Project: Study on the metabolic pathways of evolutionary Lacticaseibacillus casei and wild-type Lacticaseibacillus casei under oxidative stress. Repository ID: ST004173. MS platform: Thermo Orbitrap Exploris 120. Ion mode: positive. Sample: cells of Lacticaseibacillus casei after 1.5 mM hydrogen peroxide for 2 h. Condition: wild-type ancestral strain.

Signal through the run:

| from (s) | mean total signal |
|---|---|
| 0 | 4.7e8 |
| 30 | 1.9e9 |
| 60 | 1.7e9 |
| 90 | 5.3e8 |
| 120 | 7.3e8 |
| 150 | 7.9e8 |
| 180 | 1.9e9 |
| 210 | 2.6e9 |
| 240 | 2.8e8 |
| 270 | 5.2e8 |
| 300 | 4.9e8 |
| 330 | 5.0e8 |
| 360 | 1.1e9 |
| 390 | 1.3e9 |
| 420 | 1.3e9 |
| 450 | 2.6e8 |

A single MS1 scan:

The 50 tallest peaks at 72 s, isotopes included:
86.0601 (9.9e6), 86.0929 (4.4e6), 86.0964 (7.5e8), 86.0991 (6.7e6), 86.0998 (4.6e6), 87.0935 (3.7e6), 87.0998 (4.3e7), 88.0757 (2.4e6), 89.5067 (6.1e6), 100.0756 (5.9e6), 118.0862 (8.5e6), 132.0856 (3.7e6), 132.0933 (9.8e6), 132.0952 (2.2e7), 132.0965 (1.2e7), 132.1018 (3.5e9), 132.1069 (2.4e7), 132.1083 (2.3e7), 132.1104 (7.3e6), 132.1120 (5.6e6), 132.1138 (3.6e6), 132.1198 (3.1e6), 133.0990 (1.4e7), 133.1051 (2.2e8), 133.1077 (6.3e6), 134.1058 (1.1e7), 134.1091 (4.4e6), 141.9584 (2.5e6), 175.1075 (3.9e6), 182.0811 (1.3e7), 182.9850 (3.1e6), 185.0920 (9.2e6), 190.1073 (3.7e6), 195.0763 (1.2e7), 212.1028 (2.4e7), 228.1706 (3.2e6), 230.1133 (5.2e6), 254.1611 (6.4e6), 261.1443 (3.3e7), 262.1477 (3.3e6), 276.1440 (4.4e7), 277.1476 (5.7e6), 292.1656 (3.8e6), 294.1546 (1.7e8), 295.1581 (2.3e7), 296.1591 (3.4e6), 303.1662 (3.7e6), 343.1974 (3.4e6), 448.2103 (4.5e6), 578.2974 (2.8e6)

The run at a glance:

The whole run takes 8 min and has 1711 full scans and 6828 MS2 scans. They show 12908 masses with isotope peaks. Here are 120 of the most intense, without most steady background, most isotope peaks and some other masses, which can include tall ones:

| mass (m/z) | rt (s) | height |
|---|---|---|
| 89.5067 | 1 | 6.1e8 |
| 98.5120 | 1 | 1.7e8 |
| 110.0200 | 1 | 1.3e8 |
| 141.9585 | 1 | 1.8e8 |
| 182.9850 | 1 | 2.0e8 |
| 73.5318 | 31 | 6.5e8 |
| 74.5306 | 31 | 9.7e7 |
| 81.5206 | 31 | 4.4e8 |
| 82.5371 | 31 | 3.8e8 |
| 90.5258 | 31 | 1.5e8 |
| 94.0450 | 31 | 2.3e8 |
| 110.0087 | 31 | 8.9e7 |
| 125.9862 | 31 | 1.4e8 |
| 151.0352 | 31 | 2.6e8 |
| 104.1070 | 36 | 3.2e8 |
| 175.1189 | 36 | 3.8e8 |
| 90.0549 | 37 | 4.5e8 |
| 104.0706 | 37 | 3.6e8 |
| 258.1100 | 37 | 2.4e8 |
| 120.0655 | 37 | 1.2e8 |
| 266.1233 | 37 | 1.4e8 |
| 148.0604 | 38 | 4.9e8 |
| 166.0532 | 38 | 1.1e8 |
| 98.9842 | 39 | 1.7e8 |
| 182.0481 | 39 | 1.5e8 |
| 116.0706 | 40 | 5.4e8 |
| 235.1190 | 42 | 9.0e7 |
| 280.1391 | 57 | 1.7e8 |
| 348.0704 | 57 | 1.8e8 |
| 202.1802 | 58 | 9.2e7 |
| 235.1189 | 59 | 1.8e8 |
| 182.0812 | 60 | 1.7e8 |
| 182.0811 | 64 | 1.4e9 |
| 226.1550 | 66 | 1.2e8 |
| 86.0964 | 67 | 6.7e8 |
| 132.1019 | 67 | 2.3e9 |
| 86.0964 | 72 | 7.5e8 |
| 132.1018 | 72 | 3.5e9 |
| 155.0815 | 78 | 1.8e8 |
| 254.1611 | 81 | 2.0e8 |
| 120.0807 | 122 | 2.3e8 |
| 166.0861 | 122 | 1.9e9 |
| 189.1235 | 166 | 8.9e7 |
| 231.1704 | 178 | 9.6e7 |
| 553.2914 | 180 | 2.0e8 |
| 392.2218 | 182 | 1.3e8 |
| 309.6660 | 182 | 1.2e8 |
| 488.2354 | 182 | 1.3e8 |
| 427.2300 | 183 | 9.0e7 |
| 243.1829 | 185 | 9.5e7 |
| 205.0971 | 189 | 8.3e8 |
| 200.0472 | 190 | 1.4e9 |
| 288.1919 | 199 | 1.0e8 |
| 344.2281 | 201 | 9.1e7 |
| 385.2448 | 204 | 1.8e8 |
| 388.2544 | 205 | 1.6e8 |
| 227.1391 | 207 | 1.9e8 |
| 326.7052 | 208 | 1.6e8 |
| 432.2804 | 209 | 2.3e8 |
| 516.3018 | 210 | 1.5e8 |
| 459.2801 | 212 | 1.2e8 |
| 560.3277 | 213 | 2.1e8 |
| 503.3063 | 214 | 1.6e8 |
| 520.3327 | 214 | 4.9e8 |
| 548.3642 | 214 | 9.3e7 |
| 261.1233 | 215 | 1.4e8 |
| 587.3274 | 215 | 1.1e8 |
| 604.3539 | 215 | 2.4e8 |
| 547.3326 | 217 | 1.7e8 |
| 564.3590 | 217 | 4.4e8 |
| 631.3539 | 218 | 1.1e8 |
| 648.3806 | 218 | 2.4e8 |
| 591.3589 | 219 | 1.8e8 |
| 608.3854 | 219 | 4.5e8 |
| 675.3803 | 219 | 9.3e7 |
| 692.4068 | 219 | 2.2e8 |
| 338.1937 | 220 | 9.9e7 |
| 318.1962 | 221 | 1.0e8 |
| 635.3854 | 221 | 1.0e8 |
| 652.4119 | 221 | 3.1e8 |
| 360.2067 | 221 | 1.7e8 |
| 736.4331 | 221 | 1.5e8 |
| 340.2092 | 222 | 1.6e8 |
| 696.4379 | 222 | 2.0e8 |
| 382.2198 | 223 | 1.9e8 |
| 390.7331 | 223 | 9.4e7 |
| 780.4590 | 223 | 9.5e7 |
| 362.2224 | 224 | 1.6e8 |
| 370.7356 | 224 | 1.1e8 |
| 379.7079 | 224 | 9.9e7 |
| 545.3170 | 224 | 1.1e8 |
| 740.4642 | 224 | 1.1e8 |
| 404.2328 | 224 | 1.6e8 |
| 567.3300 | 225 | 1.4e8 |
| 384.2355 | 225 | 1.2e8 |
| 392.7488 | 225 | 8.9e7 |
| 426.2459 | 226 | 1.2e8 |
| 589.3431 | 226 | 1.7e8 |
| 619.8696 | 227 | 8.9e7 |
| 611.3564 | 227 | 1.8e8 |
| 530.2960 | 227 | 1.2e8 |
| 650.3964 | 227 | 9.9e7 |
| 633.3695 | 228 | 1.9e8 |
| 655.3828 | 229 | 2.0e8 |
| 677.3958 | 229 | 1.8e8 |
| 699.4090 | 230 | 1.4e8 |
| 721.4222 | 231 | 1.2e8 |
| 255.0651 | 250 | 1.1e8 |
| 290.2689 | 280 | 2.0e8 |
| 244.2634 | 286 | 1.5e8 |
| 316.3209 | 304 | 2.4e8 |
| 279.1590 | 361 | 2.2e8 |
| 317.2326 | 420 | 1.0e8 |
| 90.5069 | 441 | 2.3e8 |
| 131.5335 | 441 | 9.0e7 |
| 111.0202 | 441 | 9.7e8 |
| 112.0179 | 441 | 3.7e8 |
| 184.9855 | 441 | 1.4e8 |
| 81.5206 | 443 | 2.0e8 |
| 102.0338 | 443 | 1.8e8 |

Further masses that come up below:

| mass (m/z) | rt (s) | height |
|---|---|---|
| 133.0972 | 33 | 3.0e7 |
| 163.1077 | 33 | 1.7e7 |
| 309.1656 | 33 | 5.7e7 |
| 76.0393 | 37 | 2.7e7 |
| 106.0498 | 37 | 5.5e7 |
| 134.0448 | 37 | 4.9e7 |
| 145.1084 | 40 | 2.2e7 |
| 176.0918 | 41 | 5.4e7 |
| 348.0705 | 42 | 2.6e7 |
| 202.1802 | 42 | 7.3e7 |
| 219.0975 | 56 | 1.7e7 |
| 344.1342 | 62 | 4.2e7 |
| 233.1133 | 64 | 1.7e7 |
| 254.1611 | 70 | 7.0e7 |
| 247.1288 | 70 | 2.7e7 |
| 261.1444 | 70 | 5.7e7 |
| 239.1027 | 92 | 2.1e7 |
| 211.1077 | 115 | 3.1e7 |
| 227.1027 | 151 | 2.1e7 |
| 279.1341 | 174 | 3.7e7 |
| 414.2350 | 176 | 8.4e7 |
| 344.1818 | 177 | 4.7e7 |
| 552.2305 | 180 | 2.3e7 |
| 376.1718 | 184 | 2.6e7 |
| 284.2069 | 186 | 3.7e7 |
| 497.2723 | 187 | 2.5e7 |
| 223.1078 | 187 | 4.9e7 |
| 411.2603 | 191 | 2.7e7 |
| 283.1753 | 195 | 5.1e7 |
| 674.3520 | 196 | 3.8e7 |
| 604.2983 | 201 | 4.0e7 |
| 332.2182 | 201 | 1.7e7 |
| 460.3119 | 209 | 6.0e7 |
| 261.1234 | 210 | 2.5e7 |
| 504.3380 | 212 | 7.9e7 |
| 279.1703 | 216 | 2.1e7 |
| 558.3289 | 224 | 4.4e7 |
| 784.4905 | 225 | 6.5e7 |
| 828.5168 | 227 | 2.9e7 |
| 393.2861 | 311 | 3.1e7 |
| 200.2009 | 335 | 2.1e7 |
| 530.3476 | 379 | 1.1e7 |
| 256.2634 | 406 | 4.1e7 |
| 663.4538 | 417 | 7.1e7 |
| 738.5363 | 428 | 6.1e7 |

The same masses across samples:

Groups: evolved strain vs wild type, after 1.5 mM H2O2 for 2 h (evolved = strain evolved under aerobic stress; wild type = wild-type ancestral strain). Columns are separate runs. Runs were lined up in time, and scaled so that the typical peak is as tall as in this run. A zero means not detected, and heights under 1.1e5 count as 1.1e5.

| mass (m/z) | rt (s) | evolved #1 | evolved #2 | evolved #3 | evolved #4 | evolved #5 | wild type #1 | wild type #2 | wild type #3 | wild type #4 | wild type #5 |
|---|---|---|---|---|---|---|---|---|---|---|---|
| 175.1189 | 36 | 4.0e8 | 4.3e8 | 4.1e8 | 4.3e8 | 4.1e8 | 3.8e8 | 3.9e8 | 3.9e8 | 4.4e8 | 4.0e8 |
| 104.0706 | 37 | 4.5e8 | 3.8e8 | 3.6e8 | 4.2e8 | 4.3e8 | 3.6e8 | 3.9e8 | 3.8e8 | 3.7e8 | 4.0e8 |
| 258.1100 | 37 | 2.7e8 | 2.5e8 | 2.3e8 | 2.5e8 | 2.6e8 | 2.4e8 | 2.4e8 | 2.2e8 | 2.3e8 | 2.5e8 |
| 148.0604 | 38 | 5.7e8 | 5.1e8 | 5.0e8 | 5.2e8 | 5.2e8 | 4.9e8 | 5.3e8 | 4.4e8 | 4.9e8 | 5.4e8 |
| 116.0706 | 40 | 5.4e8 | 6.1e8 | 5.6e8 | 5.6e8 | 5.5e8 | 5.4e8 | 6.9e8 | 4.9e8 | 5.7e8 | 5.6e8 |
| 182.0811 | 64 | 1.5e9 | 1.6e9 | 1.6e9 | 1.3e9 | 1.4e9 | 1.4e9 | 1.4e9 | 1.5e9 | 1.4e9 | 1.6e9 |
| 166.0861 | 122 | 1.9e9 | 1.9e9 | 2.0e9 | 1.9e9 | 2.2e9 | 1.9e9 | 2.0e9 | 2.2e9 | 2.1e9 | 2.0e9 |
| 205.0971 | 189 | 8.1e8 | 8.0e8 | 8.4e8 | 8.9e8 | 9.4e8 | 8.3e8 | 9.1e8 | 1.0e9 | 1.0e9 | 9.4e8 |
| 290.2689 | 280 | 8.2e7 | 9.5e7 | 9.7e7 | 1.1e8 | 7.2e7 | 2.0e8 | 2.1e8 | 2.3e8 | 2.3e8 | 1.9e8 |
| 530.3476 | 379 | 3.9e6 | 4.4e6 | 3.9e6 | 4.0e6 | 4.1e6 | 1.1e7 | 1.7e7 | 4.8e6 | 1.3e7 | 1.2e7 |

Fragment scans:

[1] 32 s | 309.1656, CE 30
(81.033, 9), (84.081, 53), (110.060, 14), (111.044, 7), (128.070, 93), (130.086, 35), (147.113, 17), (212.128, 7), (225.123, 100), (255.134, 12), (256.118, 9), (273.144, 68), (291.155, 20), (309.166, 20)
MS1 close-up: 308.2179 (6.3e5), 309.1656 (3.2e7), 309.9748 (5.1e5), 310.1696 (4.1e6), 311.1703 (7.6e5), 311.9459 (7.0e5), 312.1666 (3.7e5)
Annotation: fructosyl-lysine, C12H24N2O7, [M+H]+, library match (level 2). SMILES NC(CCCCNCC(=O)C(O)C(O)C(O)CO)C(=O)O. Belongs to Organic acids and derivatives / Carboxylic acids and derivatives.
Assigned peaks: m/z 309.166 C12H25N2O7+ precursor; m/z 291.155 C12H23N2O6+ (loss of H2O); m/z 273.144 C12H21N2O5+ (loss of 2 H2O); m/z 256.118 C12H18NO5+ (loss of 2 H2O + NH3); m/z 255.134 C12H19N2O4+ (loss of 3 H2O); m/z 225.123 C11H17N2O3+; m/z 212.128 C11H18NO3+; m/z 147.113 C6H15N2O2+; m/z 130.086 C6H12NO2+; m/z 128.070 C6H10NO2+; m/z 111.044 C6H7O2+; m/z 110.060 C6H8NO+; m/z 84.081 C5H10N+; m/z 81.033 C5H5O+

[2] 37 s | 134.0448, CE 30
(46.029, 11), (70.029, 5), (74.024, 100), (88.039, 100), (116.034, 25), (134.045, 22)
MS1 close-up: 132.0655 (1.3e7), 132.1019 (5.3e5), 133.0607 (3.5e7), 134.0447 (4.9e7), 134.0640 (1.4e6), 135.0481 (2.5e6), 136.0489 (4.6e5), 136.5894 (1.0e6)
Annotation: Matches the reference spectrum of Aspartic acid. Formula C4H7NO4, ion [M+H]+, structure C(N)(CC(=O)O)C(=O)O. Compound class: Organic acids and derivatives > Carboxylic acids and derivatives.
Assigned peaks: m/z 134.045 C4H8NO4+ precursor; m/z 116.034 C4H6NO3+ (loss of H2O); m/z 88.039 C3H6NO2+ (loss of CH2O2); m/z 74.024 C2H4NO2+ (loss of C2H4O2); m/z 70.029 C3H4NO+ (loss of CH2O2 + H2O); m/z 46.029 CH4NO+ (loss of C3H4O3)

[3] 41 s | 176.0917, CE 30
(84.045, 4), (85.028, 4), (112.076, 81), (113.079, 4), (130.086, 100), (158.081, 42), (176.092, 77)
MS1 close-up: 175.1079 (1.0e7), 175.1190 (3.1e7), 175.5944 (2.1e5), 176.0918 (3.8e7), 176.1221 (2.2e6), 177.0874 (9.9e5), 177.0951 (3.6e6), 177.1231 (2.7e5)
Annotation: Level 2: C7H13NO4 | [M+H]+ | CCNC(CCC(=O)O)C(=O)O Isomers are not excluded.
Assigned peaks: m/z 176.092 C7H14NO4+ precursor; m/z 158.081 C7H12NO3+ (loss of H2O); m/z 130.086 C6H12NO2+ (loss of CH2O2); m/z 112.076 C6H10NO+ (loss of CH2O2 + H2O); m/z 85.028 C4H5O2+ (loss of C3H9NO2); m/z 84.045 C4H6NO+ (loss of C3H8O3)

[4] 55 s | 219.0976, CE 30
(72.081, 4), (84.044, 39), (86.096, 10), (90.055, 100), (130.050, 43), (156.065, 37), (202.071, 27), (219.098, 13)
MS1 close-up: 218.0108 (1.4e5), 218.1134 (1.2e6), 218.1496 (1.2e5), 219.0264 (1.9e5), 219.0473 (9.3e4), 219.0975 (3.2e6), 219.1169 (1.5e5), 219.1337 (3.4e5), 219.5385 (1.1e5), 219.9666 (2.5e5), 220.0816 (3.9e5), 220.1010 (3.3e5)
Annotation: [M+H]+ of C8H14N2O5, probably gamma-glutamyl-beta-alanine, NC(CCC(=O)NCCC(=O)O)C(=O)O. Confidence 0.77. Likely class: Carboxylic acids and derivatives.
Ranked candidates for C8H14N2O5 [M+H]+: 0.77 gamma-glutamyl-beta-alanine, NC(CCC(=O)NCCC(=O)O)C(=O)O; 0.04 CC(NC(=O)CCC(N)C(=O)O)C(=O)O; 0.19 other
Assigned peaks: m/z 219.098 C8H15N2O5+ precursor; m/z 202.071 C8H12NO5+ (loss of NH3); m/z 156.065 C7H10NO3+ (loss of CH5NO2); m/z 130.050 C5H8NO3+ (loss of C3H7NO2); m/z 90.055 C3H8NO2+; m/z 86.096 C5H12N+; m/z 84.044 C4H6NO+; m/z 72.081 C4H10N+

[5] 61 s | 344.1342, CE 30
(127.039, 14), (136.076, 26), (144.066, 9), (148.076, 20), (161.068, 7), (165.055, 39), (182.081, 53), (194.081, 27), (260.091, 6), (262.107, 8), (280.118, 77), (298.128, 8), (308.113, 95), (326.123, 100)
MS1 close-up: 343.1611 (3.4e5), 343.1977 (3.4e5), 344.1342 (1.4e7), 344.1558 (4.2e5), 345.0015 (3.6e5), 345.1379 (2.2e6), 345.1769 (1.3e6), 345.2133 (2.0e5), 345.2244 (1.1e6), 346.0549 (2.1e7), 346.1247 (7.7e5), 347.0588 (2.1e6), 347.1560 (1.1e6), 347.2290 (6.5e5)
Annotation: [M+H]+ of C15H21NO8; probably N-Fructosyl tyrosine, O=C(O)C(Cc1ccc(O)cc1)NCC1(O)OC(CO)C(O)C1O or a near isomer. Confidence 0.88. Likely class: Carboxylic acids and derivatives.
Ranked candidates for C15H21NO8 [M+H]+: 0.27 N-Fructosyl tyrosine, O=C(O)C(Cc1ccc(O)cc1)NCC1(O)OC(CO)C(O)C1O; 0.15 N-(1-deoxy-fructopyranos-1-yl)-tyrosine betaine, O=C(O)C(Cc1ccc(O)cc1)NCC1(O)OCC(O)C(O)C1O; 0.03 O=C(O)C(Cc1ccc(O)cc1)NCC(=O)C(O)C(O)C(O)CO; 0.55 other
Assigned peaks: m/z 326.123 C15H20NO7+ (loss of H2O); m/z 308.113 C15H18NO6+ (loss of 2 H2O); m/z 298.128 C14H20NO6+ (loss of CH2O2); m/z 280.118 C14H18NO5+ (loss of CH2O2 + H2O); m/z 262.107 C14H16NO4+; m/z 260.091 C14H14NO4+; m/z 194.081 C10H12NO3+; m/z 182.081 C9H12NO3+; m/z 165.055 C9H9O3+; m/z 148.076 C9H10NO+; m/z 144.066 C6H10NO3+; m/z 136.076 C8H10NO+; m/z 127.039 C6H7O3+

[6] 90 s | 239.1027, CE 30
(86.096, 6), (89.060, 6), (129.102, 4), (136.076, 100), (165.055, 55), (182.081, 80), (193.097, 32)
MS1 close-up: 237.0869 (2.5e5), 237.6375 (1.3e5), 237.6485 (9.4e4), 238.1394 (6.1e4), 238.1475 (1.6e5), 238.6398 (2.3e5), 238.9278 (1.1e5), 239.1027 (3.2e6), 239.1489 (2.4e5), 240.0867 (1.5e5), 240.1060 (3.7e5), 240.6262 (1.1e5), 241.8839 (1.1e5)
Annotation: Neutral formula C11H14N2O4 ([M+H]+); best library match Gly-Tyr, SMILES NCC(O)=NC(Cc1ccc(O)cc1)C(=O)O. Class: Organic acids and derivatives / Carboxylic acids and derivatives.
Assigned peaks: m/z 193.097 C10H13N2O2+ (loss of CH2O2); m/z 182.081 C9H12NO3+ (loss of C2H3NO); m/z 165.055 C9H9O3+ (loss of C2H6N2O); m/z 136.076 C8H10NO+ tyrosine immonium

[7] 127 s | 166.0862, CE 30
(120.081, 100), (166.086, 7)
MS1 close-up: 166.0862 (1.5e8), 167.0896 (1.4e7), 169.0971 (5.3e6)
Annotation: Putatively Phenylalanine (C9H11NO2, [M+H]+): NC(Cc1ccccc1)C(=O)O Stereochemistry is not determined. Belongs to Organic acids and derivatives / Carboxylic acids and derivatives.
Assigned peaks: m/z 166.086 C9H12NO2+ precursor; m/z 120.081 C8H10N+ (loss of CH2O2)

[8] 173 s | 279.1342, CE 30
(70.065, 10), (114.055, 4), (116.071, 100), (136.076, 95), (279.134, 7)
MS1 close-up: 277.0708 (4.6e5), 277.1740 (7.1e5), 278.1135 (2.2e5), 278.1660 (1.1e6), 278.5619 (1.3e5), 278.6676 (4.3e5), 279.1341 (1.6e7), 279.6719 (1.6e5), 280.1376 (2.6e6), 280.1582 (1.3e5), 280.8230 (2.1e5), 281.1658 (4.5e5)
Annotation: Putatively tyrosyl-proline (C14H18N2O4, [M+H]+): NC(Cc1ccc(O)cc1)C(=O)N1CCCC1C(=O)O. Class: Carboxylic acids and derivatives.
Assigned peaks: m/z 279.134 C14H19N2O4+ precursor; m/z 136.076 C8H10NO+ tyrosine immonium; m/z 116.071 C5H10NO2+; m/z 114.055 C5H8NO2+; m/z 70.065 C4H8N+ pyrrolinium (proline/pyrrolidine immonium)

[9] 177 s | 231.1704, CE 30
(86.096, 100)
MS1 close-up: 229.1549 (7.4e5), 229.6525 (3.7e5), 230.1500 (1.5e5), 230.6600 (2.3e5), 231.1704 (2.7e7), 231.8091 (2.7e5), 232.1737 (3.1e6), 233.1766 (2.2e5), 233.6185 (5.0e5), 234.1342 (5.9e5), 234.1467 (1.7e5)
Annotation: Tentatively H-Ile-Val-OH, CCC(C)C(N)C(=O)NC(C(=O)O)C(C)C or a related isomer (C11H22N2O3, [M+H]+). Confidence 0.52. Likely class: Carboxylic acids and derivatives.
Assigned peaks: m/z 86.096 C5H12N+

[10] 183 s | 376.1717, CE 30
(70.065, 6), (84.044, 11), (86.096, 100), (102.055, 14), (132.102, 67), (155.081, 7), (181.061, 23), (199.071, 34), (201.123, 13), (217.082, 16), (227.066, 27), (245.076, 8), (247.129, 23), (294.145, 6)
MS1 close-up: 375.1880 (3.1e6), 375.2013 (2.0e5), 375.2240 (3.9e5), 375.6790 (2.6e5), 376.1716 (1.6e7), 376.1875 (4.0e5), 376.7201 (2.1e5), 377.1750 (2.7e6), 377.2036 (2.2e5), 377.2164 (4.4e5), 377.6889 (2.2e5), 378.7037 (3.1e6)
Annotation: Tentatively Glu-Asp-Ile, CCC(C)C(NC(=O)C(CC(=O)O)NC(=O)C(N)CCC(=O)O)C(=O)O or a related isomer (C15H25N3O8, [M+H]+). Confidence 0.52. Likely class: Polypeptides.
Ranked candidates for C15H25N3O8 [M+H]+: 0.28 Glu-Asp-Ile, CCC(C)C(NC(=O)C(CC(=O)O)NC(=O)C(N)CCC(=O)O)C(=O)O; 0.05 Glu-Asp-Leu, CC(C)CC(NC(=O)C(CC(=O)O)NC(=O)C(N)CCC(=O)O)C(=O)O; 0.67 other
Assigned peaks: m/z 294.145 C14H20N3O4+; m/z 247.129 C10H19N2O5+; m/z 245.076 C9H13N2O6+; m/z 227.066 C9H11N2O5+; m/z 217.082 C8H13N2O5+; m/z 201.123 C9H17N2O3+; m/z 199.071 C8H11N2O4+; m/z 181.061 C8H9N2O3+; m/z 155.081 C7H11N2O2+; m/z 132.102 C6H14NO2+; m/z 102.055 C4H8NO2+; m/z 86.096 C5H12N+; m/z 84.044 C4H6NO+; m/z 70.065 C4H8N+

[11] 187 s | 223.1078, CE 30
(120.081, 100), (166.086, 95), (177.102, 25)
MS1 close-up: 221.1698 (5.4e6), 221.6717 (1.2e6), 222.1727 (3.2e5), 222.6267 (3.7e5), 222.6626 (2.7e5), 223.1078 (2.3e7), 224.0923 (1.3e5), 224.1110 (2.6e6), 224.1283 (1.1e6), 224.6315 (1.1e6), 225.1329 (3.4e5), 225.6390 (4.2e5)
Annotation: C11H14N2O3, seen as [M+H]+. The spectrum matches Glycyl-L-phenylalanine, NCC(=O)NC(Cc1ccccc1)C(=O)O (MSI level 2). (Carboxylic acids and derivatives).
Assigned peaks: m/z 177.102 C10H13N2O+ (loss of CH2O2); m/z 166.086 C9H12NO2+ (loss of C2H3NO); m/z 120.081 C8H10N+ phenylalanine immonium

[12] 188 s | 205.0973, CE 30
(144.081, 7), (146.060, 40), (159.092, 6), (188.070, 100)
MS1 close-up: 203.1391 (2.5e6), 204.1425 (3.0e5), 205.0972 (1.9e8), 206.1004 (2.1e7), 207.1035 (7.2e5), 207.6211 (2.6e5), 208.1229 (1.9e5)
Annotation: Level 2: Tryptophan | C11H12N2O2 | [M+H]+ | NC(Cc1c[nH]c2ccccc12)C(=O)O The spectrum does not separate it from O=C(O)CNCc1c[nH]c2ccccc12. Belongs to Organoheterocyclic compounds > Indoles and derivatives.
Assigned peaks: m/z 188.070 C11H10NO2+ (loss of NH3); m/z 159.092 C10H11N2+ (loss of CH2O2); m/z 146.060 C9H8NO+ (loss of C2H5NO); m/z 144.081 C10H10N+ (loss of CH3NO2)

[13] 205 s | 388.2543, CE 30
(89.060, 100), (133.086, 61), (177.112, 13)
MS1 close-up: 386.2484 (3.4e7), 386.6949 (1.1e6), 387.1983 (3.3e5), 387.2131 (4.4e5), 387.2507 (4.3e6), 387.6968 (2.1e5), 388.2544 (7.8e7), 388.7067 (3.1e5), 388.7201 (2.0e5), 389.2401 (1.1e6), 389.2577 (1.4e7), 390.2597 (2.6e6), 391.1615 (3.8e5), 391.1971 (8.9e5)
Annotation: Best structure, with high confidence: Octaethylene glycol, OCCOCCOCCOCCOCCOCCOCCOCCO (C16H34O9, [M+NH4]+). Confidence 0.91. Likely class: Organooxygen compounds.
Ranked candidates for C16H34O9 [M+NH4]+: 0.91 Octaethylene glycol, OCCOCCOCCOCCOCCOCCOCCOCCO; 0.09 other
Assigned peaks: m/z 177.112 C8H17O4+; m/z 133.086 C6H13O3+; m/z 89.060 C4H9O2+

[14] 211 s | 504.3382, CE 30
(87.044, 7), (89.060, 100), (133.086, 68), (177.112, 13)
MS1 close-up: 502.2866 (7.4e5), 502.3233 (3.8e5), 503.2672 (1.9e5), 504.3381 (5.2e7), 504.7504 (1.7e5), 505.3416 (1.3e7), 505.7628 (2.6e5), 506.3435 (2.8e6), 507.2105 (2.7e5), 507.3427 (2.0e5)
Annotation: [M+NH4]+ of C22H46O11; best candidate, uncertain: CCOCCOCCOCCOCCOCCOCCOCCOCCOCCOCCO. Confidence 0.64. Likely class: Organooxygen compounds.
Ranked candidates for C22H46O11 [M+NH4]+: 0.64 CCOCCOCCOCCOCCOCCOCCOCCOCCOCCOCCO; 0.03 OCCOCCOCCOCCOCCCCOCCOCCOCCOCCOCCO; 0.33 other
Assigned peaks: m/z 177.112 C8H17O4+; m/z 133.086 C6H13O3+; m/z 89.060 C4H9O2+; m/z 87.044 C4H7O2+

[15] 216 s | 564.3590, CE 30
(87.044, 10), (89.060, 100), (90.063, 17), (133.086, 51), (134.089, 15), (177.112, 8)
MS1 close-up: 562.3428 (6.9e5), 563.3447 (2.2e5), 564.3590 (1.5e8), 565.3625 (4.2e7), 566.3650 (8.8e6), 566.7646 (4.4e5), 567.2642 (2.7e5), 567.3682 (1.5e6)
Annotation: [M+NH4]+ of C24H50O13. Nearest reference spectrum dodecaethylene glycol, OCCOCCOCCOCCOCCOCCOCCOCCOCCOCCOCCOCCO; the fit is partial, so an isomer is as likely. Belongs to Organic oxygen compounds / Organooxygen compounds.
Assigned peaks: m/z 177.112 C8H17O4+; m/z 133.086 C6H13O3+; m/z 89.060 C4H9O2+; m/z 87.044 C4H7O2+

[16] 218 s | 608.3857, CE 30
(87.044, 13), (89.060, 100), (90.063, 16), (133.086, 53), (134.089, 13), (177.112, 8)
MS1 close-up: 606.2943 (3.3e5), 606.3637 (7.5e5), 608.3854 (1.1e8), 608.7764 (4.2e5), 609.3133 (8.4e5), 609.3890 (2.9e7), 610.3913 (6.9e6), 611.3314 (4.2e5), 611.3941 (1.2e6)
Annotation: C26H54O14, [M+NH4]+: HO-PEG13-OH or an isomer (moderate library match). OCCOCCOCCOCCOCCOCCOCCOCCOCCOCCOCCOCCOCCO.
Assigned peaks: m/z 177.112 C8H17O4+; m/z 133.086 C6H13O3+; m/z 89.060 C4H9O2+; m/z 87.044 C4H7O2+

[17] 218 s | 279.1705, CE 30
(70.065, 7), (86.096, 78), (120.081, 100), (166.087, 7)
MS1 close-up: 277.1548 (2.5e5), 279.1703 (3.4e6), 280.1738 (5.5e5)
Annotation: Tentatively H-Leu-Phe-OH, CC(C)CC(N)C(=O)NC(Cc1ccccc1)C(=O)O or a related isomer (C15H22N2O3, [M+H]+). Confidence 0.52. Likely class: Carboxylic acids and derivatives.
Assigned peaks: m/z 166.087 C9H12NO2+; m/z 120.081 C8H10N+; m/z 86.096 C5H12N+; m/z 70.065 C4H8N+

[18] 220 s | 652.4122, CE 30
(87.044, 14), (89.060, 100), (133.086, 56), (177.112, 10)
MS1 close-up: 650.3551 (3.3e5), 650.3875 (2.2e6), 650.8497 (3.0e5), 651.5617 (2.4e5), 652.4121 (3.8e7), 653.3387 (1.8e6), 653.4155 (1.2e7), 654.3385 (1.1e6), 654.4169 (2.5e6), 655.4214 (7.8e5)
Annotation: [M+NH4]+ of C28H58O15. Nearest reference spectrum HO-PEG14-OH, OCCOCCOCCOCCOCCOCCOCCOCCOCCOCCOCCOCCOCCOCCO; the fit is partial, so an isomer is as likely.
Assigned peaks: m/z 177.112 C8H17O4+; m/z 133.086 C6H13O3+; m/z 89.060 C4H9O2+; m/z 87.044 C4H7O2+

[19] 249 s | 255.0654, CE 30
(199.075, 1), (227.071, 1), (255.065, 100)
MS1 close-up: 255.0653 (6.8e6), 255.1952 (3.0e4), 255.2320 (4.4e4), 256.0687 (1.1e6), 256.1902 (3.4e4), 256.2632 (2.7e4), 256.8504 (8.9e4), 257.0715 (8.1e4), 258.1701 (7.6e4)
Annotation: Tentatively Daidzein, O=c1c(-c2ccc(O)cc2)coc2cc(O)ccc12 or a related isomer (C15H10O4, [M+H]+). Confidence 0.59.
Ranked candidates for C15H10O4 [M+H]+: 0.46 Daidzein, O=c1c(-c2ccc(O)cc2)coc2cc(O)ccc12; 0.05 Hispidol, O=C1C(=Cc2ccc(O)cc2)Oc2cc(O)ccc21; 0.04 8,4'-Dihydroxyisoflavone, O=c1c(-c2ccc(O)cc2)coc2c(O)cccc12; 0.45 other
Assigned peaks: m/z 255.065 C15H11O4+ precursor; m/z 227.071 C14H11O3+ (loss of CO); m/z 199.075 C13H11O2+ (loss of C2O2)

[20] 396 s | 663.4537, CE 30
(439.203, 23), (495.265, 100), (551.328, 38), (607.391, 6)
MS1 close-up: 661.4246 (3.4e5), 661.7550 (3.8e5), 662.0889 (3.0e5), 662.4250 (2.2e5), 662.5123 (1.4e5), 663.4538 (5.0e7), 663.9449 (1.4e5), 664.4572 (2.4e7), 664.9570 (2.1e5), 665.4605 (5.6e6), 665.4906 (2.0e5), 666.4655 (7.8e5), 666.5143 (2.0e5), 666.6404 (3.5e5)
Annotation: Tris(2,4-di-tert-butylphenyl)phosphate, C42H63O4P, [M+H]+, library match (level 2). SMILES CC(C)(C)c1ccc(OP(=O)(Oc2ccc(C(C)(C)C)cc2C(C)(C)C)Oc2ccc(C(C)(C)C)cc2C(C)(C)C)c(C(C)(C)C)c1 Isomers are not excluded. Belongs to Organic acids and derivatives > Organic phosphoric acids and derivatives.
Assigned peaks: m/z 607.391 C38H56O4P+ (loss of C4H8); m/z 551.328 C34H48O4P+; m/z 495.265 C30H40O4P+; m/z 439.203 C26H32O4P+

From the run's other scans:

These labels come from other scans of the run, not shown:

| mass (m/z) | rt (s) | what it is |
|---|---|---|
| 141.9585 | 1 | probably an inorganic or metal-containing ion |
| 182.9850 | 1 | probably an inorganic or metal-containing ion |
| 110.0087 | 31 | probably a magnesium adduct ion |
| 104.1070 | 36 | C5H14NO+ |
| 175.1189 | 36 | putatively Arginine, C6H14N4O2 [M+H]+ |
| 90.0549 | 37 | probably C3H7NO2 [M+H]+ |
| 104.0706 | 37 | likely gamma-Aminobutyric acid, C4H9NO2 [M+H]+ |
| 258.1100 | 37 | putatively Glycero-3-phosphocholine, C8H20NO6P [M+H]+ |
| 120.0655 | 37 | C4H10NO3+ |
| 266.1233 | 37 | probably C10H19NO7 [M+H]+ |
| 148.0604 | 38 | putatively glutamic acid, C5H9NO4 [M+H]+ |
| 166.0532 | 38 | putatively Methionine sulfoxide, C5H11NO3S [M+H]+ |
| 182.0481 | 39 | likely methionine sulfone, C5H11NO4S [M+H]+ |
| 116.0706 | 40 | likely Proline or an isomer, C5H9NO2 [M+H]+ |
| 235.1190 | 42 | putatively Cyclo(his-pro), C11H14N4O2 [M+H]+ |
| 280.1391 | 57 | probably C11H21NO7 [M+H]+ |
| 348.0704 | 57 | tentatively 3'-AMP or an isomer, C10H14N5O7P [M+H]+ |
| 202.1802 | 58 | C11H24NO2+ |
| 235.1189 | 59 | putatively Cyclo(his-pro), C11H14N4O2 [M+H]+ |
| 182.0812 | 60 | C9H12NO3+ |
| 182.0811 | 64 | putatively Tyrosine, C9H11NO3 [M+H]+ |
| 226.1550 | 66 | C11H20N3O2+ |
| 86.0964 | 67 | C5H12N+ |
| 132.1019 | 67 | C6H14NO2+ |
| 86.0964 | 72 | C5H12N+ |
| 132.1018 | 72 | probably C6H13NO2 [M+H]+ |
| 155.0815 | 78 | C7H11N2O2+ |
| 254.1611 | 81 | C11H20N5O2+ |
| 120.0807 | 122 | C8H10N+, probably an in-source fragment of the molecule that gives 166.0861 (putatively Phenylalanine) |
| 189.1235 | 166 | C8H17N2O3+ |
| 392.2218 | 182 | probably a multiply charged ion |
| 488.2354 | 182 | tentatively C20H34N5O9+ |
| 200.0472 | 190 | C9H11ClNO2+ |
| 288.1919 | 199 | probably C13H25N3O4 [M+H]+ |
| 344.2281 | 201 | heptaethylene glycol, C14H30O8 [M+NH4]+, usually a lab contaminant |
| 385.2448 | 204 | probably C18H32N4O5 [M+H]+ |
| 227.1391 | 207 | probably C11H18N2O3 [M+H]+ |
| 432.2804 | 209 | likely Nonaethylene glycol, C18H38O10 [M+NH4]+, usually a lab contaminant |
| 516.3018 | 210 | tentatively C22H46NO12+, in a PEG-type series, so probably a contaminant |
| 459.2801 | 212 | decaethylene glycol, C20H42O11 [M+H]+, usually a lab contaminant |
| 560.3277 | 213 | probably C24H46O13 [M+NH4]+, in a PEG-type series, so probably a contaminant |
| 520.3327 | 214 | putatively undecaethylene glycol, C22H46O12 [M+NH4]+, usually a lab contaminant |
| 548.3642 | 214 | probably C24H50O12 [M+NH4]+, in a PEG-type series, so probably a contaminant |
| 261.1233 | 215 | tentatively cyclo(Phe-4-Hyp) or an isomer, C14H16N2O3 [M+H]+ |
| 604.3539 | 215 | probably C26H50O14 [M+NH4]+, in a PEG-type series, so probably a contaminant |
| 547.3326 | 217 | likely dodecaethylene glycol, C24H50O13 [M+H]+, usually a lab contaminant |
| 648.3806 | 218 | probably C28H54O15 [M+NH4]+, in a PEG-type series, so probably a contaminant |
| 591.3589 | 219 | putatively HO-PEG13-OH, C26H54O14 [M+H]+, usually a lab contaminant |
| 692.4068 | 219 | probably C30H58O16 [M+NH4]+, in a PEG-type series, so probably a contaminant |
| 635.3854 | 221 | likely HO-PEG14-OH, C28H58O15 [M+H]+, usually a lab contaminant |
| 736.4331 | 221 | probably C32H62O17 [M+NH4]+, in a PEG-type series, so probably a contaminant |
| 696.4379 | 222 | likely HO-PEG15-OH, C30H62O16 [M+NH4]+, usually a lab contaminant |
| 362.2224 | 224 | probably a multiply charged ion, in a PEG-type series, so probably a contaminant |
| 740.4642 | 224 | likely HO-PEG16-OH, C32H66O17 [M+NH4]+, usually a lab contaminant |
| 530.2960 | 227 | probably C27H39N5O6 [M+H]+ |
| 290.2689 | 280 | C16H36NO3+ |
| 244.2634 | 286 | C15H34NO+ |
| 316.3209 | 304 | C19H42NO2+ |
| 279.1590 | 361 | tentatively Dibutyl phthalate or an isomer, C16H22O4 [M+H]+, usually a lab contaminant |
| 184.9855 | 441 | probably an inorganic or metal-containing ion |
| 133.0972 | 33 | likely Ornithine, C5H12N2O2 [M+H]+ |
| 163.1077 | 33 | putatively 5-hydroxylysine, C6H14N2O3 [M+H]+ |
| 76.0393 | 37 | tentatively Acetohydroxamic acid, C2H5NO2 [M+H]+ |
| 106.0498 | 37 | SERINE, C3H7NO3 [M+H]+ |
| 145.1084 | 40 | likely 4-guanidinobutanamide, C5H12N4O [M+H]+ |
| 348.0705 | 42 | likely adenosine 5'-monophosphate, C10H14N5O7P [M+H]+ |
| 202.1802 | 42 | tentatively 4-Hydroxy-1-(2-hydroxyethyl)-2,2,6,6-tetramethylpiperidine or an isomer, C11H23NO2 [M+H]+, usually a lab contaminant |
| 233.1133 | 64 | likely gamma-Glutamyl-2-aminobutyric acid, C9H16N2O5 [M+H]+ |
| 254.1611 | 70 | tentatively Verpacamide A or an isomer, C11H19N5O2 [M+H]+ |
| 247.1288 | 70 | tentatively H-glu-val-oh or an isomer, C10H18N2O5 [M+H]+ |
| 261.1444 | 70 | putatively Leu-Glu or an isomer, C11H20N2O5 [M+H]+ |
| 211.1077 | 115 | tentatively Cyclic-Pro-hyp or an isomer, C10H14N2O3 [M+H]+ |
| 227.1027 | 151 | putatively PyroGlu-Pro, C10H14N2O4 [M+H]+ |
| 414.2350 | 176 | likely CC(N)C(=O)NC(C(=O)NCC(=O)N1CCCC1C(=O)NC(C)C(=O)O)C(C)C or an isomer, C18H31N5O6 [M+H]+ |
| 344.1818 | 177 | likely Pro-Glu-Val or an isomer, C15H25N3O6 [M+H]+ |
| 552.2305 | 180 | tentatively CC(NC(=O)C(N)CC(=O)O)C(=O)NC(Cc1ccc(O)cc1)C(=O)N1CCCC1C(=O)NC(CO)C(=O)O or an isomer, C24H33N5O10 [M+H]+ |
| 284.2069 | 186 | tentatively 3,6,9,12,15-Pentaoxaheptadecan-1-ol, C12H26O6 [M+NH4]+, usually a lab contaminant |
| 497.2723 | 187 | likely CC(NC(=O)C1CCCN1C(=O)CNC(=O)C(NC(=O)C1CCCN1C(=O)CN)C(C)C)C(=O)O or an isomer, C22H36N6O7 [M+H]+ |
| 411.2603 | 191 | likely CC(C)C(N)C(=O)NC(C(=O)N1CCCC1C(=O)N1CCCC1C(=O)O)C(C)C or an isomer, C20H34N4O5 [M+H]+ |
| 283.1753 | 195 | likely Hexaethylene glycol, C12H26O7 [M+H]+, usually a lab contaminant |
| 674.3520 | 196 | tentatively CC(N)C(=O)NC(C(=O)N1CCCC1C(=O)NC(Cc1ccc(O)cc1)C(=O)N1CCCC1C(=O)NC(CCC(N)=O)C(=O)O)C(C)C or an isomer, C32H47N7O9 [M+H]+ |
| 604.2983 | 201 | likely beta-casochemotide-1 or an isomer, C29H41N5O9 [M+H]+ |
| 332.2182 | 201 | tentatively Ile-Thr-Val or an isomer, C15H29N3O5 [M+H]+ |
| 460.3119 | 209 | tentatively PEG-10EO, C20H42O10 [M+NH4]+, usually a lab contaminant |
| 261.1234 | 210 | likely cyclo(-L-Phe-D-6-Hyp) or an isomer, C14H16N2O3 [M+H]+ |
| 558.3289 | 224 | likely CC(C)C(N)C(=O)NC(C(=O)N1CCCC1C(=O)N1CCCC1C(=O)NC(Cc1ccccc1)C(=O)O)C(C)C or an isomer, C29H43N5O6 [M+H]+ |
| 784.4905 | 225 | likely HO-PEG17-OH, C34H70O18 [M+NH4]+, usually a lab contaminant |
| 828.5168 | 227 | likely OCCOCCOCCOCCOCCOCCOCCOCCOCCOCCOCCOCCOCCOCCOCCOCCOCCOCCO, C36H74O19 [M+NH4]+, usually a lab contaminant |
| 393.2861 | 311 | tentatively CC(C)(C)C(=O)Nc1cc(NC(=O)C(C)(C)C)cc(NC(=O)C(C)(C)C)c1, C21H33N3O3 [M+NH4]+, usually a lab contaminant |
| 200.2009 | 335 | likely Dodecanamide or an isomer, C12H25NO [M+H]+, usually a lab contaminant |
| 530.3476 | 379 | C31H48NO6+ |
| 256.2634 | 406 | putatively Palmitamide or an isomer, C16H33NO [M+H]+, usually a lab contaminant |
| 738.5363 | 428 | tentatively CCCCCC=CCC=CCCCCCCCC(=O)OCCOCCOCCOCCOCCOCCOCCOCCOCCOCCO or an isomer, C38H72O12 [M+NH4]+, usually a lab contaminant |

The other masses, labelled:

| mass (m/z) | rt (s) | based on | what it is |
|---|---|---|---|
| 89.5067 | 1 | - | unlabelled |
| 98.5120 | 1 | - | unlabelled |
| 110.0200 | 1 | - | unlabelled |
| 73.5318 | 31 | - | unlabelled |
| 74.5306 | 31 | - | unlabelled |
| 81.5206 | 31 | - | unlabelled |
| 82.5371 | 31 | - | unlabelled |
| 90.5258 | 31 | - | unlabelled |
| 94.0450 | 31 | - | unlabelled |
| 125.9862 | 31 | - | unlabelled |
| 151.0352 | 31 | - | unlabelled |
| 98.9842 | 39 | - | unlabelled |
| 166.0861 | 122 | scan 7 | putatively Phenylalanine, C9H11NO2 [M+H]+ |
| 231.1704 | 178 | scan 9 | tentatively H-Ile-Val-OH or an isomer, C11H22N2O3 [M+H]+ |
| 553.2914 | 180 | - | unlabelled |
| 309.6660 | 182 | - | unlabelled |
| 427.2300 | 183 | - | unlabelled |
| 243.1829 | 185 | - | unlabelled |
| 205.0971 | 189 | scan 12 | putatively Tryptophan or an isomer, C11H12N2O2 [M+H]+ |
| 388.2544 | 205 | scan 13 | Octaethylene glycol, C16H34O9 [M+NH4]+, usually a lab contaminant |
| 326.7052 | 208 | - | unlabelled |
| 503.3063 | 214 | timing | probably [M+H]+ of the molecule that gives 520.3327 (putatively undecaethylene glycol), usually a lab contaminant |
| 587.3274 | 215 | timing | probably [M+H]+ of the molecule that gives 604.3539 (C26H50O14), in a PEG-type series, so probably a contaminant |
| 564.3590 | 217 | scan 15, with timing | probably [M+NH4]+ of the molecule that gives 547.3326 (likely dodecaethylene glycol), usually a lab contaminant |
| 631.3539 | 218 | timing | probably [M+H]+ of the molecule that gives 648.3806 (C28H54O15), in a PEG-type series, so probably a contaminant |
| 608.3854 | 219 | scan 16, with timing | probably [M+NH4]+ of the molecule that gives 591.3589 (putatively HO-PEG13-OH), usually a lab contaminant |
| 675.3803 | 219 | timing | probably [M+H]+ of the molecule that gives 692.4068 (C30H58O16), in a PEG-type series, so probably a contaminant |
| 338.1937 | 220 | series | likely a PEG-type polymer or detergent, one of a series with steps of C2H4O |
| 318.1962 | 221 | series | likely a PEG-type polymer or detergent, one of a series with steps of C2H4O |
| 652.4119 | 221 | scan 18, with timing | probably [M+NH4]+ of the molecule that gives 635.3854 (likely HO-PEG14-OH), usually a lab contaminant |
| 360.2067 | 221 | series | likely a PEG-type polymer or detergent, one of a series with steps of C2H4O |
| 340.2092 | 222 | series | likely a PEG-type polymer or detergent, one of a series with steps of C2H4O |
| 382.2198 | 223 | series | likely a PEG-type polymer or detergent, one of a series with steps of C2H4O |
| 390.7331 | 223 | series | likely a PEG-type polymer or detergent, one of a series with steps of C2H4O |
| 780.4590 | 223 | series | likely a PEG-type polymer or detergent, one of a series with steps of C2H4O |
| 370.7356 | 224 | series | likely a PEG-type polymer or detergent, one of a series with steps of C2H4O |
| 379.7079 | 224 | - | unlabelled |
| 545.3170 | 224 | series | likely a PEG-type polymer or detergent, one of a series with steps of C2H4O |
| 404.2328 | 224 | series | likely a PEG-type polymer or detergent, one of a series with steps of C2H4O |
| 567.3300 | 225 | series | likely a PEG-type polymer or detergent, one of a series with steps of C2H4O |
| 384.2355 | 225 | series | likely a PEG-type polymer or detergent, one of a series with steps of C2H4O |
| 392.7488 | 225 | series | likely a PEG-type polymer or detergent, one of a series with steps of C2H4O |
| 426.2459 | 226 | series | likely a PEG-type polymer or detergent, one of a series with steps of C2H4O |
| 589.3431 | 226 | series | likely a PEG-type polymer or detergent, one of a series with steps of C2H4O |
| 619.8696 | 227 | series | likely a PEG-type polymer or detergent, one of a series with steps of C2H4O |
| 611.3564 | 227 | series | likely a PEG-type polymer or detergent, one of a series with steps of C2H4O |
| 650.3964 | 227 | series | likely a PEG-type polymer or detergent, one of a series with steps of C2H4O |
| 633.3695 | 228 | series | likely a PEG-type polymer or detergent, one of a series with steps of C2H4O |
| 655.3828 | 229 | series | likely a PEG-type polymer or detergent, one of a series with steps of C2H4O |
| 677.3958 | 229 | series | likely a PEG-type polymer or detergent, one of a series with steps of C2H4O |
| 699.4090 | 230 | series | likely a PEG-type polymer or detergent, one of a series with steps of C2H4O |
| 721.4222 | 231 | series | likely a PEG-type polymer or detergent, one of a series with steps of C2H4O |
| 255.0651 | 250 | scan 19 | tentatively Daidzein or an isomer, C15H10O4 [M+H]+ |
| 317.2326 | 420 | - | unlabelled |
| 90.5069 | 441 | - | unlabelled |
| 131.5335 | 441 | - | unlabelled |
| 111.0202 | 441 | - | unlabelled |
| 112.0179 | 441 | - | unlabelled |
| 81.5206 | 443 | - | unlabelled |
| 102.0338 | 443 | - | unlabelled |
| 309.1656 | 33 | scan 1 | putatively fructosyl-lysine, C12H24N2O7 [M+H]+ |
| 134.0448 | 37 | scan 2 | putatively Aspartic acid, C4H7NO4 [M+H]+ |
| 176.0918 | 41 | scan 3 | putatively CCNC(CCC(=O)O)C(=O)O, C7H13NO4 [M+H]+ |
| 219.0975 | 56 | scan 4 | likely gamma-glutamyl-beta-alanine, C8H14N2O5 [M+H]+ |
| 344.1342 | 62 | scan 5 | likely N-Fructosyl tyrosine or an isomer, C15H21NO8 [M+H]+ |
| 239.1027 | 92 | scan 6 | putatively Gly-Tyr, C11H14N2O4 [M+H]+ |
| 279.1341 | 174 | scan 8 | putatively tyrosyl-proline, C14H18N2O4 [M+H]+ |
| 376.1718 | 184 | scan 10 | tentatively Glu-Asp-Ile or an isomer, C15H25N3O8 [M+H]+ |
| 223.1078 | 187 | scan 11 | putatively Glycyl-L-phenylalanine, C11H14N2O3 [M+H]+ |
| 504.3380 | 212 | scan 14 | tentatively CCOCCOCCOCCOCCOCCOCCOCCOCCOCCOCCO, C22H46O11 [M+NH4]+, usually a lab contaminant |
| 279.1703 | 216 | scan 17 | tentatively H-Leu-Phe-OH or an isomer, C15H22N2O3 [M+H]+ |
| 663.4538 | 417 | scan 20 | putatively Tris(2,4-di-tert-butylphenyl)phosphate, C42H63O4P [M+H]+, usually a lab contaminant |

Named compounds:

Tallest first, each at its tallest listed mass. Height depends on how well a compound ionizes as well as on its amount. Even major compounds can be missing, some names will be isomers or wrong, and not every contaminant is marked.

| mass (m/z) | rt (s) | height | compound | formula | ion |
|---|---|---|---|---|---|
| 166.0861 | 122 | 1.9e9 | putatively Phenylalanine | C9H11NO2 | [M+H]+ |
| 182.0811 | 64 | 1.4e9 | putatively Tyrosine | C9H11NO3 | [M+H]+ |
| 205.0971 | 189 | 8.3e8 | putatively Tryptophan or an isomer | C11H12N2O2 | [M+H]+ |
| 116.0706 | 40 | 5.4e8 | likely Proline or an isomer | C5H9NO2 | [M+H]+ |
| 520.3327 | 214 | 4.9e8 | putatively undecaethylene glycol, usually a lab contaminant | C22H46O12 | [M+NH4]+ |
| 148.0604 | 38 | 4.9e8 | putatively glutamic acid | C5H9NO4 | [M+H]+ |
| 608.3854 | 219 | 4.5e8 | putatively HO-PEG13-OH, usually a lab contaminant | C26H54O14 | probably [M+NH4]+ |
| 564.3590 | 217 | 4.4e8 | likely dodecaethylene glycol, usually a lab contaminant | C24H50O13 | probably [M+NH4]+ |
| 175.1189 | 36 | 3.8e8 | putatively Arginine | C6H14N4O2 | [M+H]+ |
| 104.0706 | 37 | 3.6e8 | likely gamma-Aminobutyric acid | C4H9NO2 | [M+H]+ |
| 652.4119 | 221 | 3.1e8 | likely HO-PEG14-OH, usually a lab contaminant | C28H58O15 | probably [M+NH4]+ |
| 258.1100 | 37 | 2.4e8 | putatively Glycero-3-phosphocholine | C8H20NO6P | [M+H]+ |
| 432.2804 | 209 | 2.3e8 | likely Nonaethylene glycol, usually a lab contaminant | C18H38O10 | [M+NH4]+ |
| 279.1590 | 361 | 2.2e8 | tentatively Dibutyl phthalate or an isomer, usually a lab contaminant | C16H22O4 | [M+H]+ |
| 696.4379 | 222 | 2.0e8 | likely HO-PEG15-OH, usually a lab contaminant | C30H62O16 | [M+NH4]+ |
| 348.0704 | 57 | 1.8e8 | tentatively 3'-AMP or an isomer | C10H14N5O7P | [M+H]+ |
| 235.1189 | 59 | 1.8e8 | putatively Cyclo(his-pro) | C11H14N4O2 | [M+H]+ |
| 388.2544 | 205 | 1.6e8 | Octaethylene glycol, usually a lab contaminant | C16H34O9 | [M+NH4]+ |
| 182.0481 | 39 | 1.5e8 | likely methionine sulfone | C5H11NO4S | [M+H]+ |
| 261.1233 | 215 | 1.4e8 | tentatively cyclo(Phe-4-Hyp) or an isomer | C14H16N2O3 | [M+H]+ |
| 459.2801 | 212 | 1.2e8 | decaethylene glycol, usually a lab contaminant | C20H42O11 | [M+H]+ |
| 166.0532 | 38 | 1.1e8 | putatively Methionine sulfoxide | C5H11NO3S | [M+H]+ |
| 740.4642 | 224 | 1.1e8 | likely HO-PEG16-OH, usually a lab contaminant | C32H66O17 | [M+NH4]+ |
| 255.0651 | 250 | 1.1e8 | tentatively Daidzein or an isomer | C15H10O4 | [M+H]+ |
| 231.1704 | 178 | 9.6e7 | tentatively H-Ile-Val-OH or an isomer | C11H22N2O3 | [M+H]+ |
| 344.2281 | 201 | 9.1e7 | heptaethylene glycol, usually a lab contaminant | C14H30O8 | [M+NH4]+ |
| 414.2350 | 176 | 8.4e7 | likely CC(N)C(=O)NC(C(=O)NCC(=O)N1CCCC1C(=O)NC(C)C(=O)O)C(C)C or an isomer | C18H31N5O6 | [M+H]+ |
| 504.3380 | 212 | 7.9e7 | tentatively CCOCCOCCOCCOCCOCCOCCOCCOCCOCCOCCO, usually a lab contaminant | C22H46O11 | [M+NH4]+ |
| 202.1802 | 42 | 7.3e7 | tentatively 4-Hydroxy-1-(2-hydroxyethyl)-2,2,6,6-tetramethylpiperidine or an isomer, usually a lab contaminant | C11H23NO2 | [M+H]+ |
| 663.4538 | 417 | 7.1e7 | putatively Tris(2,4-di-tert-butylphenyl)phosphate, usually a lab contaminant | C42H63O4P | [M+H]+ |
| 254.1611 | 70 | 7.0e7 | tentatively Verpacamide A or an isomer | C11H19N5O2 | [M+H]+ |
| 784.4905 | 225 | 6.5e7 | likely HO-PEG17-OH, usually a lab contaminant | C34H70O18 | [M+NH4]+ |
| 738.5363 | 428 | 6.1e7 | tentatively CCCCCC=CCC=CCCCCCCCC(=O)OCCOCCOCCOCCOCCOCCOCCOCCOCCOCCO or an isomer, usually a lab contaminant | C38H72O12 | [M+NH4]+ |
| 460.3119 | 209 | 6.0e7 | tentatively PEG-10EO, usually a lab contaminant | C20H42O10 | [M+NH4]+ |
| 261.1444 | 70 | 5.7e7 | putatively Leu-Glu or an isomer | C11H20N2O5 | [M+H]+ |
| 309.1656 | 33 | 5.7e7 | putatively fructosyl-lysine | C12H24N2O7 | [M+H]+ |
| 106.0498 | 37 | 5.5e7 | SERINE | C3H7NO3 | [M+H]+ |
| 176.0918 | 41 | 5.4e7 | putatively CCNC(CCC(=O)O)C(=O)O | C7H13NO4 | [M+H]+ |
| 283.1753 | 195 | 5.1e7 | likely Hexaethylene glycol, usually a lab contaminant | C12H26O7 | [M+H]+ |
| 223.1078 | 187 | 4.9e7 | putatively Glycyl-L-phenylalanine | C11H14N2O3 | [M+H]+ |
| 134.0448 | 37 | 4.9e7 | putatively Aspartic acid | C4H7NO4 | [M+H]+ |
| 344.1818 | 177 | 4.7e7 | likely Pro-Glu-Val or an isomer | C15H25N3O6 | [M+H]+ |
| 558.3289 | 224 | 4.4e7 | likely CC(C)C(N)C(=O)NC(C(=O)N1CCCC1C(=O)N1CCCC1C(=O)NC(Cc1ccccc1)C(=O)O)C(C)C or an isomer | C29H43N5O6 | [M+H]+ |
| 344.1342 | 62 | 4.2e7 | likely N-Fructosyl tyrosine or an isomer | C15H21NO8 | [M+H]+ |
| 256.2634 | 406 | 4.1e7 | putatively Palmitamide or an isomer, usually a lab contaminant | C16H33NO | [M+H]+ |
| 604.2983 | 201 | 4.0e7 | likely beta-casochemotide-1 or an isomer | C29H41N5O9 | [M+H]+ |
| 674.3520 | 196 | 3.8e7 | tentatively CC(N)C(=O)NC(C(=O)N1CCCC1C(=O)NC(Cc1ccc(O)cc1)C(=O)N1CCCC1C(=O)NC(CCC(N)=O)C(=O)O)C(C)C or an isomer | C32H47N7O9 | [M+H]+ |
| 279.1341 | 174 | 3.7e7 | putatively tyrosyl-proline | C14H18N2O4 | [M+H]+ |
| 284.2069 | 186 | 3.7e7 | tentatively 3,6,9,12,15-Pentaoxaheptadecan-1-ol, usually a lab contaminant | C12H26O6 | [M+NH4]+ |
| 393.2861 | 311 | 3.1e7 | tentatively CC(C)(C)C(=O)Nc1cc(NC(=O)C(C)(C)C)cc(NC(=O)C(C)(C)C)c1, usually a lab contaminant | C21H33N3O3 | [M+NH4]+ |
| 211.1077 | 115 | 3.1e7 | tentatively Cyclic-Pro-hyp or an isomer | C10H14N2O3 | [M+H]+ |
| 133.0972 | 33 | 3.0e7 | likely Ornithine | C5H12N2O2 | [M+H]+ |
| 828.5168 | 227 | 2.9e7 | likely OCCOCCOCCOCCOCCOCCOCCOCCOCCOCCOCCOCCOCCOCCOCCOCCOCCOCCO, usually a lab contaminant | C36H74O19 | [M+NH4]+ |
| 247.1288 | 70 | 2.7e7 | tentatively H-glu-val-oh or an isomer | C10H18N2O5 | [M+H]+ |
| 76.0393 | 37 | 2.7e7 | tentatively Acetohydroxamic acid | C2H5NO2 | [M+H]+ |
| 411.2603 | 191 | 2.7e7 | likely CC(C)C(N)C(=O)NC(C(=O)N1CCCC1C(=O)N1CCCC1C(=O)O)C(C)C or an isomer | C20H34N4O5 | [M+H]+ |
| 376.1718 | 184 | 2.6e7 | tentatively Glu-Asp-Ile or an isomer | C15H25N3O8 | [M+H]+ |
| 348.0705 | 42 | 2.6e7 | likely adenosine 5'-monophosphate | C10H14N5O7P | [M+H]+ |
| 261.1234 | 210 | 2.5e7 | likely cyclo(-L-Phe-D-6-Hyp) or an isomer | C14H16N2O3 | [M+H]+ |
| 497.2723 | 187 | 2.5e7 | likely CC(NC(=O)C1CCCN1C(=O)CNC(=O)C(NC(=O)C1CCCN1C(=O)CN)C(C)C)C(=O)O or an isomer | C22H36N6O7 | [M+H]+ |
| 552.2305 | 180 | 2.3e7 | tentatively CC(NC(=O)C(N)CC(=O)O)C(=O)NC(Cc1ccc(O)cc1)C(=O)N1CCCC1C(=O)NC(CO)C(=O)O or an isomer | C24H33N5O10 | [M+H]+ |
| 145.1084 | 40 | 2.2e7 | likely 4-guanidinobutanamide | C5H12N4O | [M+H]+ |
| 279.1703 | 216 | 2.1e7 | tentatively H-Leu-Phe-OH or an isomer | C15H22N2O3 | [M+H]+ |
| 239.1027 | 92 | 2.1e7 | putatively Gly-Tyr | C11H14N2O4 | [M+H]+ |
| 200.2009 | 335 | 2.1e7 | likely Dodecanamide or an isomer, usually a lab contaminant | C12H25NO | [M+H]+ |
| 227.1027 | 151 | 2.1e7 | putatively PyroGlu-Pro | C10H14N2O4 | [M+H]+ |
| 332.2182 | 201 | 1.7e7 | tentatively Ile-Thr-Val or an isomer | C15H29N3O5 | [M+H]+ |
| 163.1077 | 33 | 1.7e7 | putatively 5-hydroxylysine | C6H14N2O3 | [M+H]+ |
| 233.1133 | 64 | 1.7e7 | likely gamma-Glutamyl-2-aminobutyric acid | C9H16N2O5 | [M+H]+ |
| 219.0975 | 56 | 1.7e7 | likely gamma-glutamyl-beta-alanine | C8H14N2O5 | [M+H]+ |

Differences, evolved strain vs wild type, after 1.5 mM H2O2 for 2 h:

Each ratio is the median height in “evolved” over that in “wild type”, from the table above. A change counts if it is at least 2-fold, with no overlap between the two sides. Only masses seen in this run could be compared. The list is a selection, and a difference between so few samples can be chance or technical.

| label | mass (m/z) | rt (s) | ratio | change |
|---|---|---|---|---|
| likely gamma-Aminobutyric acid, C4H9NO2 [M+H]+ | 104.0706 | 37 | 1.1 | not clearly different |
| putatively Tyrosine, C9H11NO3 [M+H]+ | 182.0811 | 64 | 1.1 | not clearly different |
| putatively glutamic acid, C5H9NO4 [M+H]+ | 148.0604 | 38 | 1.1 | not clearly different |
| putatively Arginine, C6H14N4O2 [M+H]+ | 175.1189 | 36 | 1.1 | not clearly different |
| putatively Glycero-3-phosphocholine, C8H20NO6P [M+H]+ | 258.1100 | 37 | 1 | not clearly different |
| likely Proline or an isomer, C5H9NO2 [M+H]+ | 116.0706 | 40 | 1 | not clearly different |
| putatively Phenylalanine, C9H11NO2 [M+H]+ | 166.0861 | 122 | 0.95 | not clearly different |
| putatively Tryptophan or an isomer, C11H12N2O2 [M+H]+ | 205.0971 | 189 | 0.89 | not clearly different |
| C16H36NO3+ | 290.2689 | 280 | 0.45 | less in evolved |
| C31H48NO6+ | 530.3476 | 379 | 0.33 | less in evolved |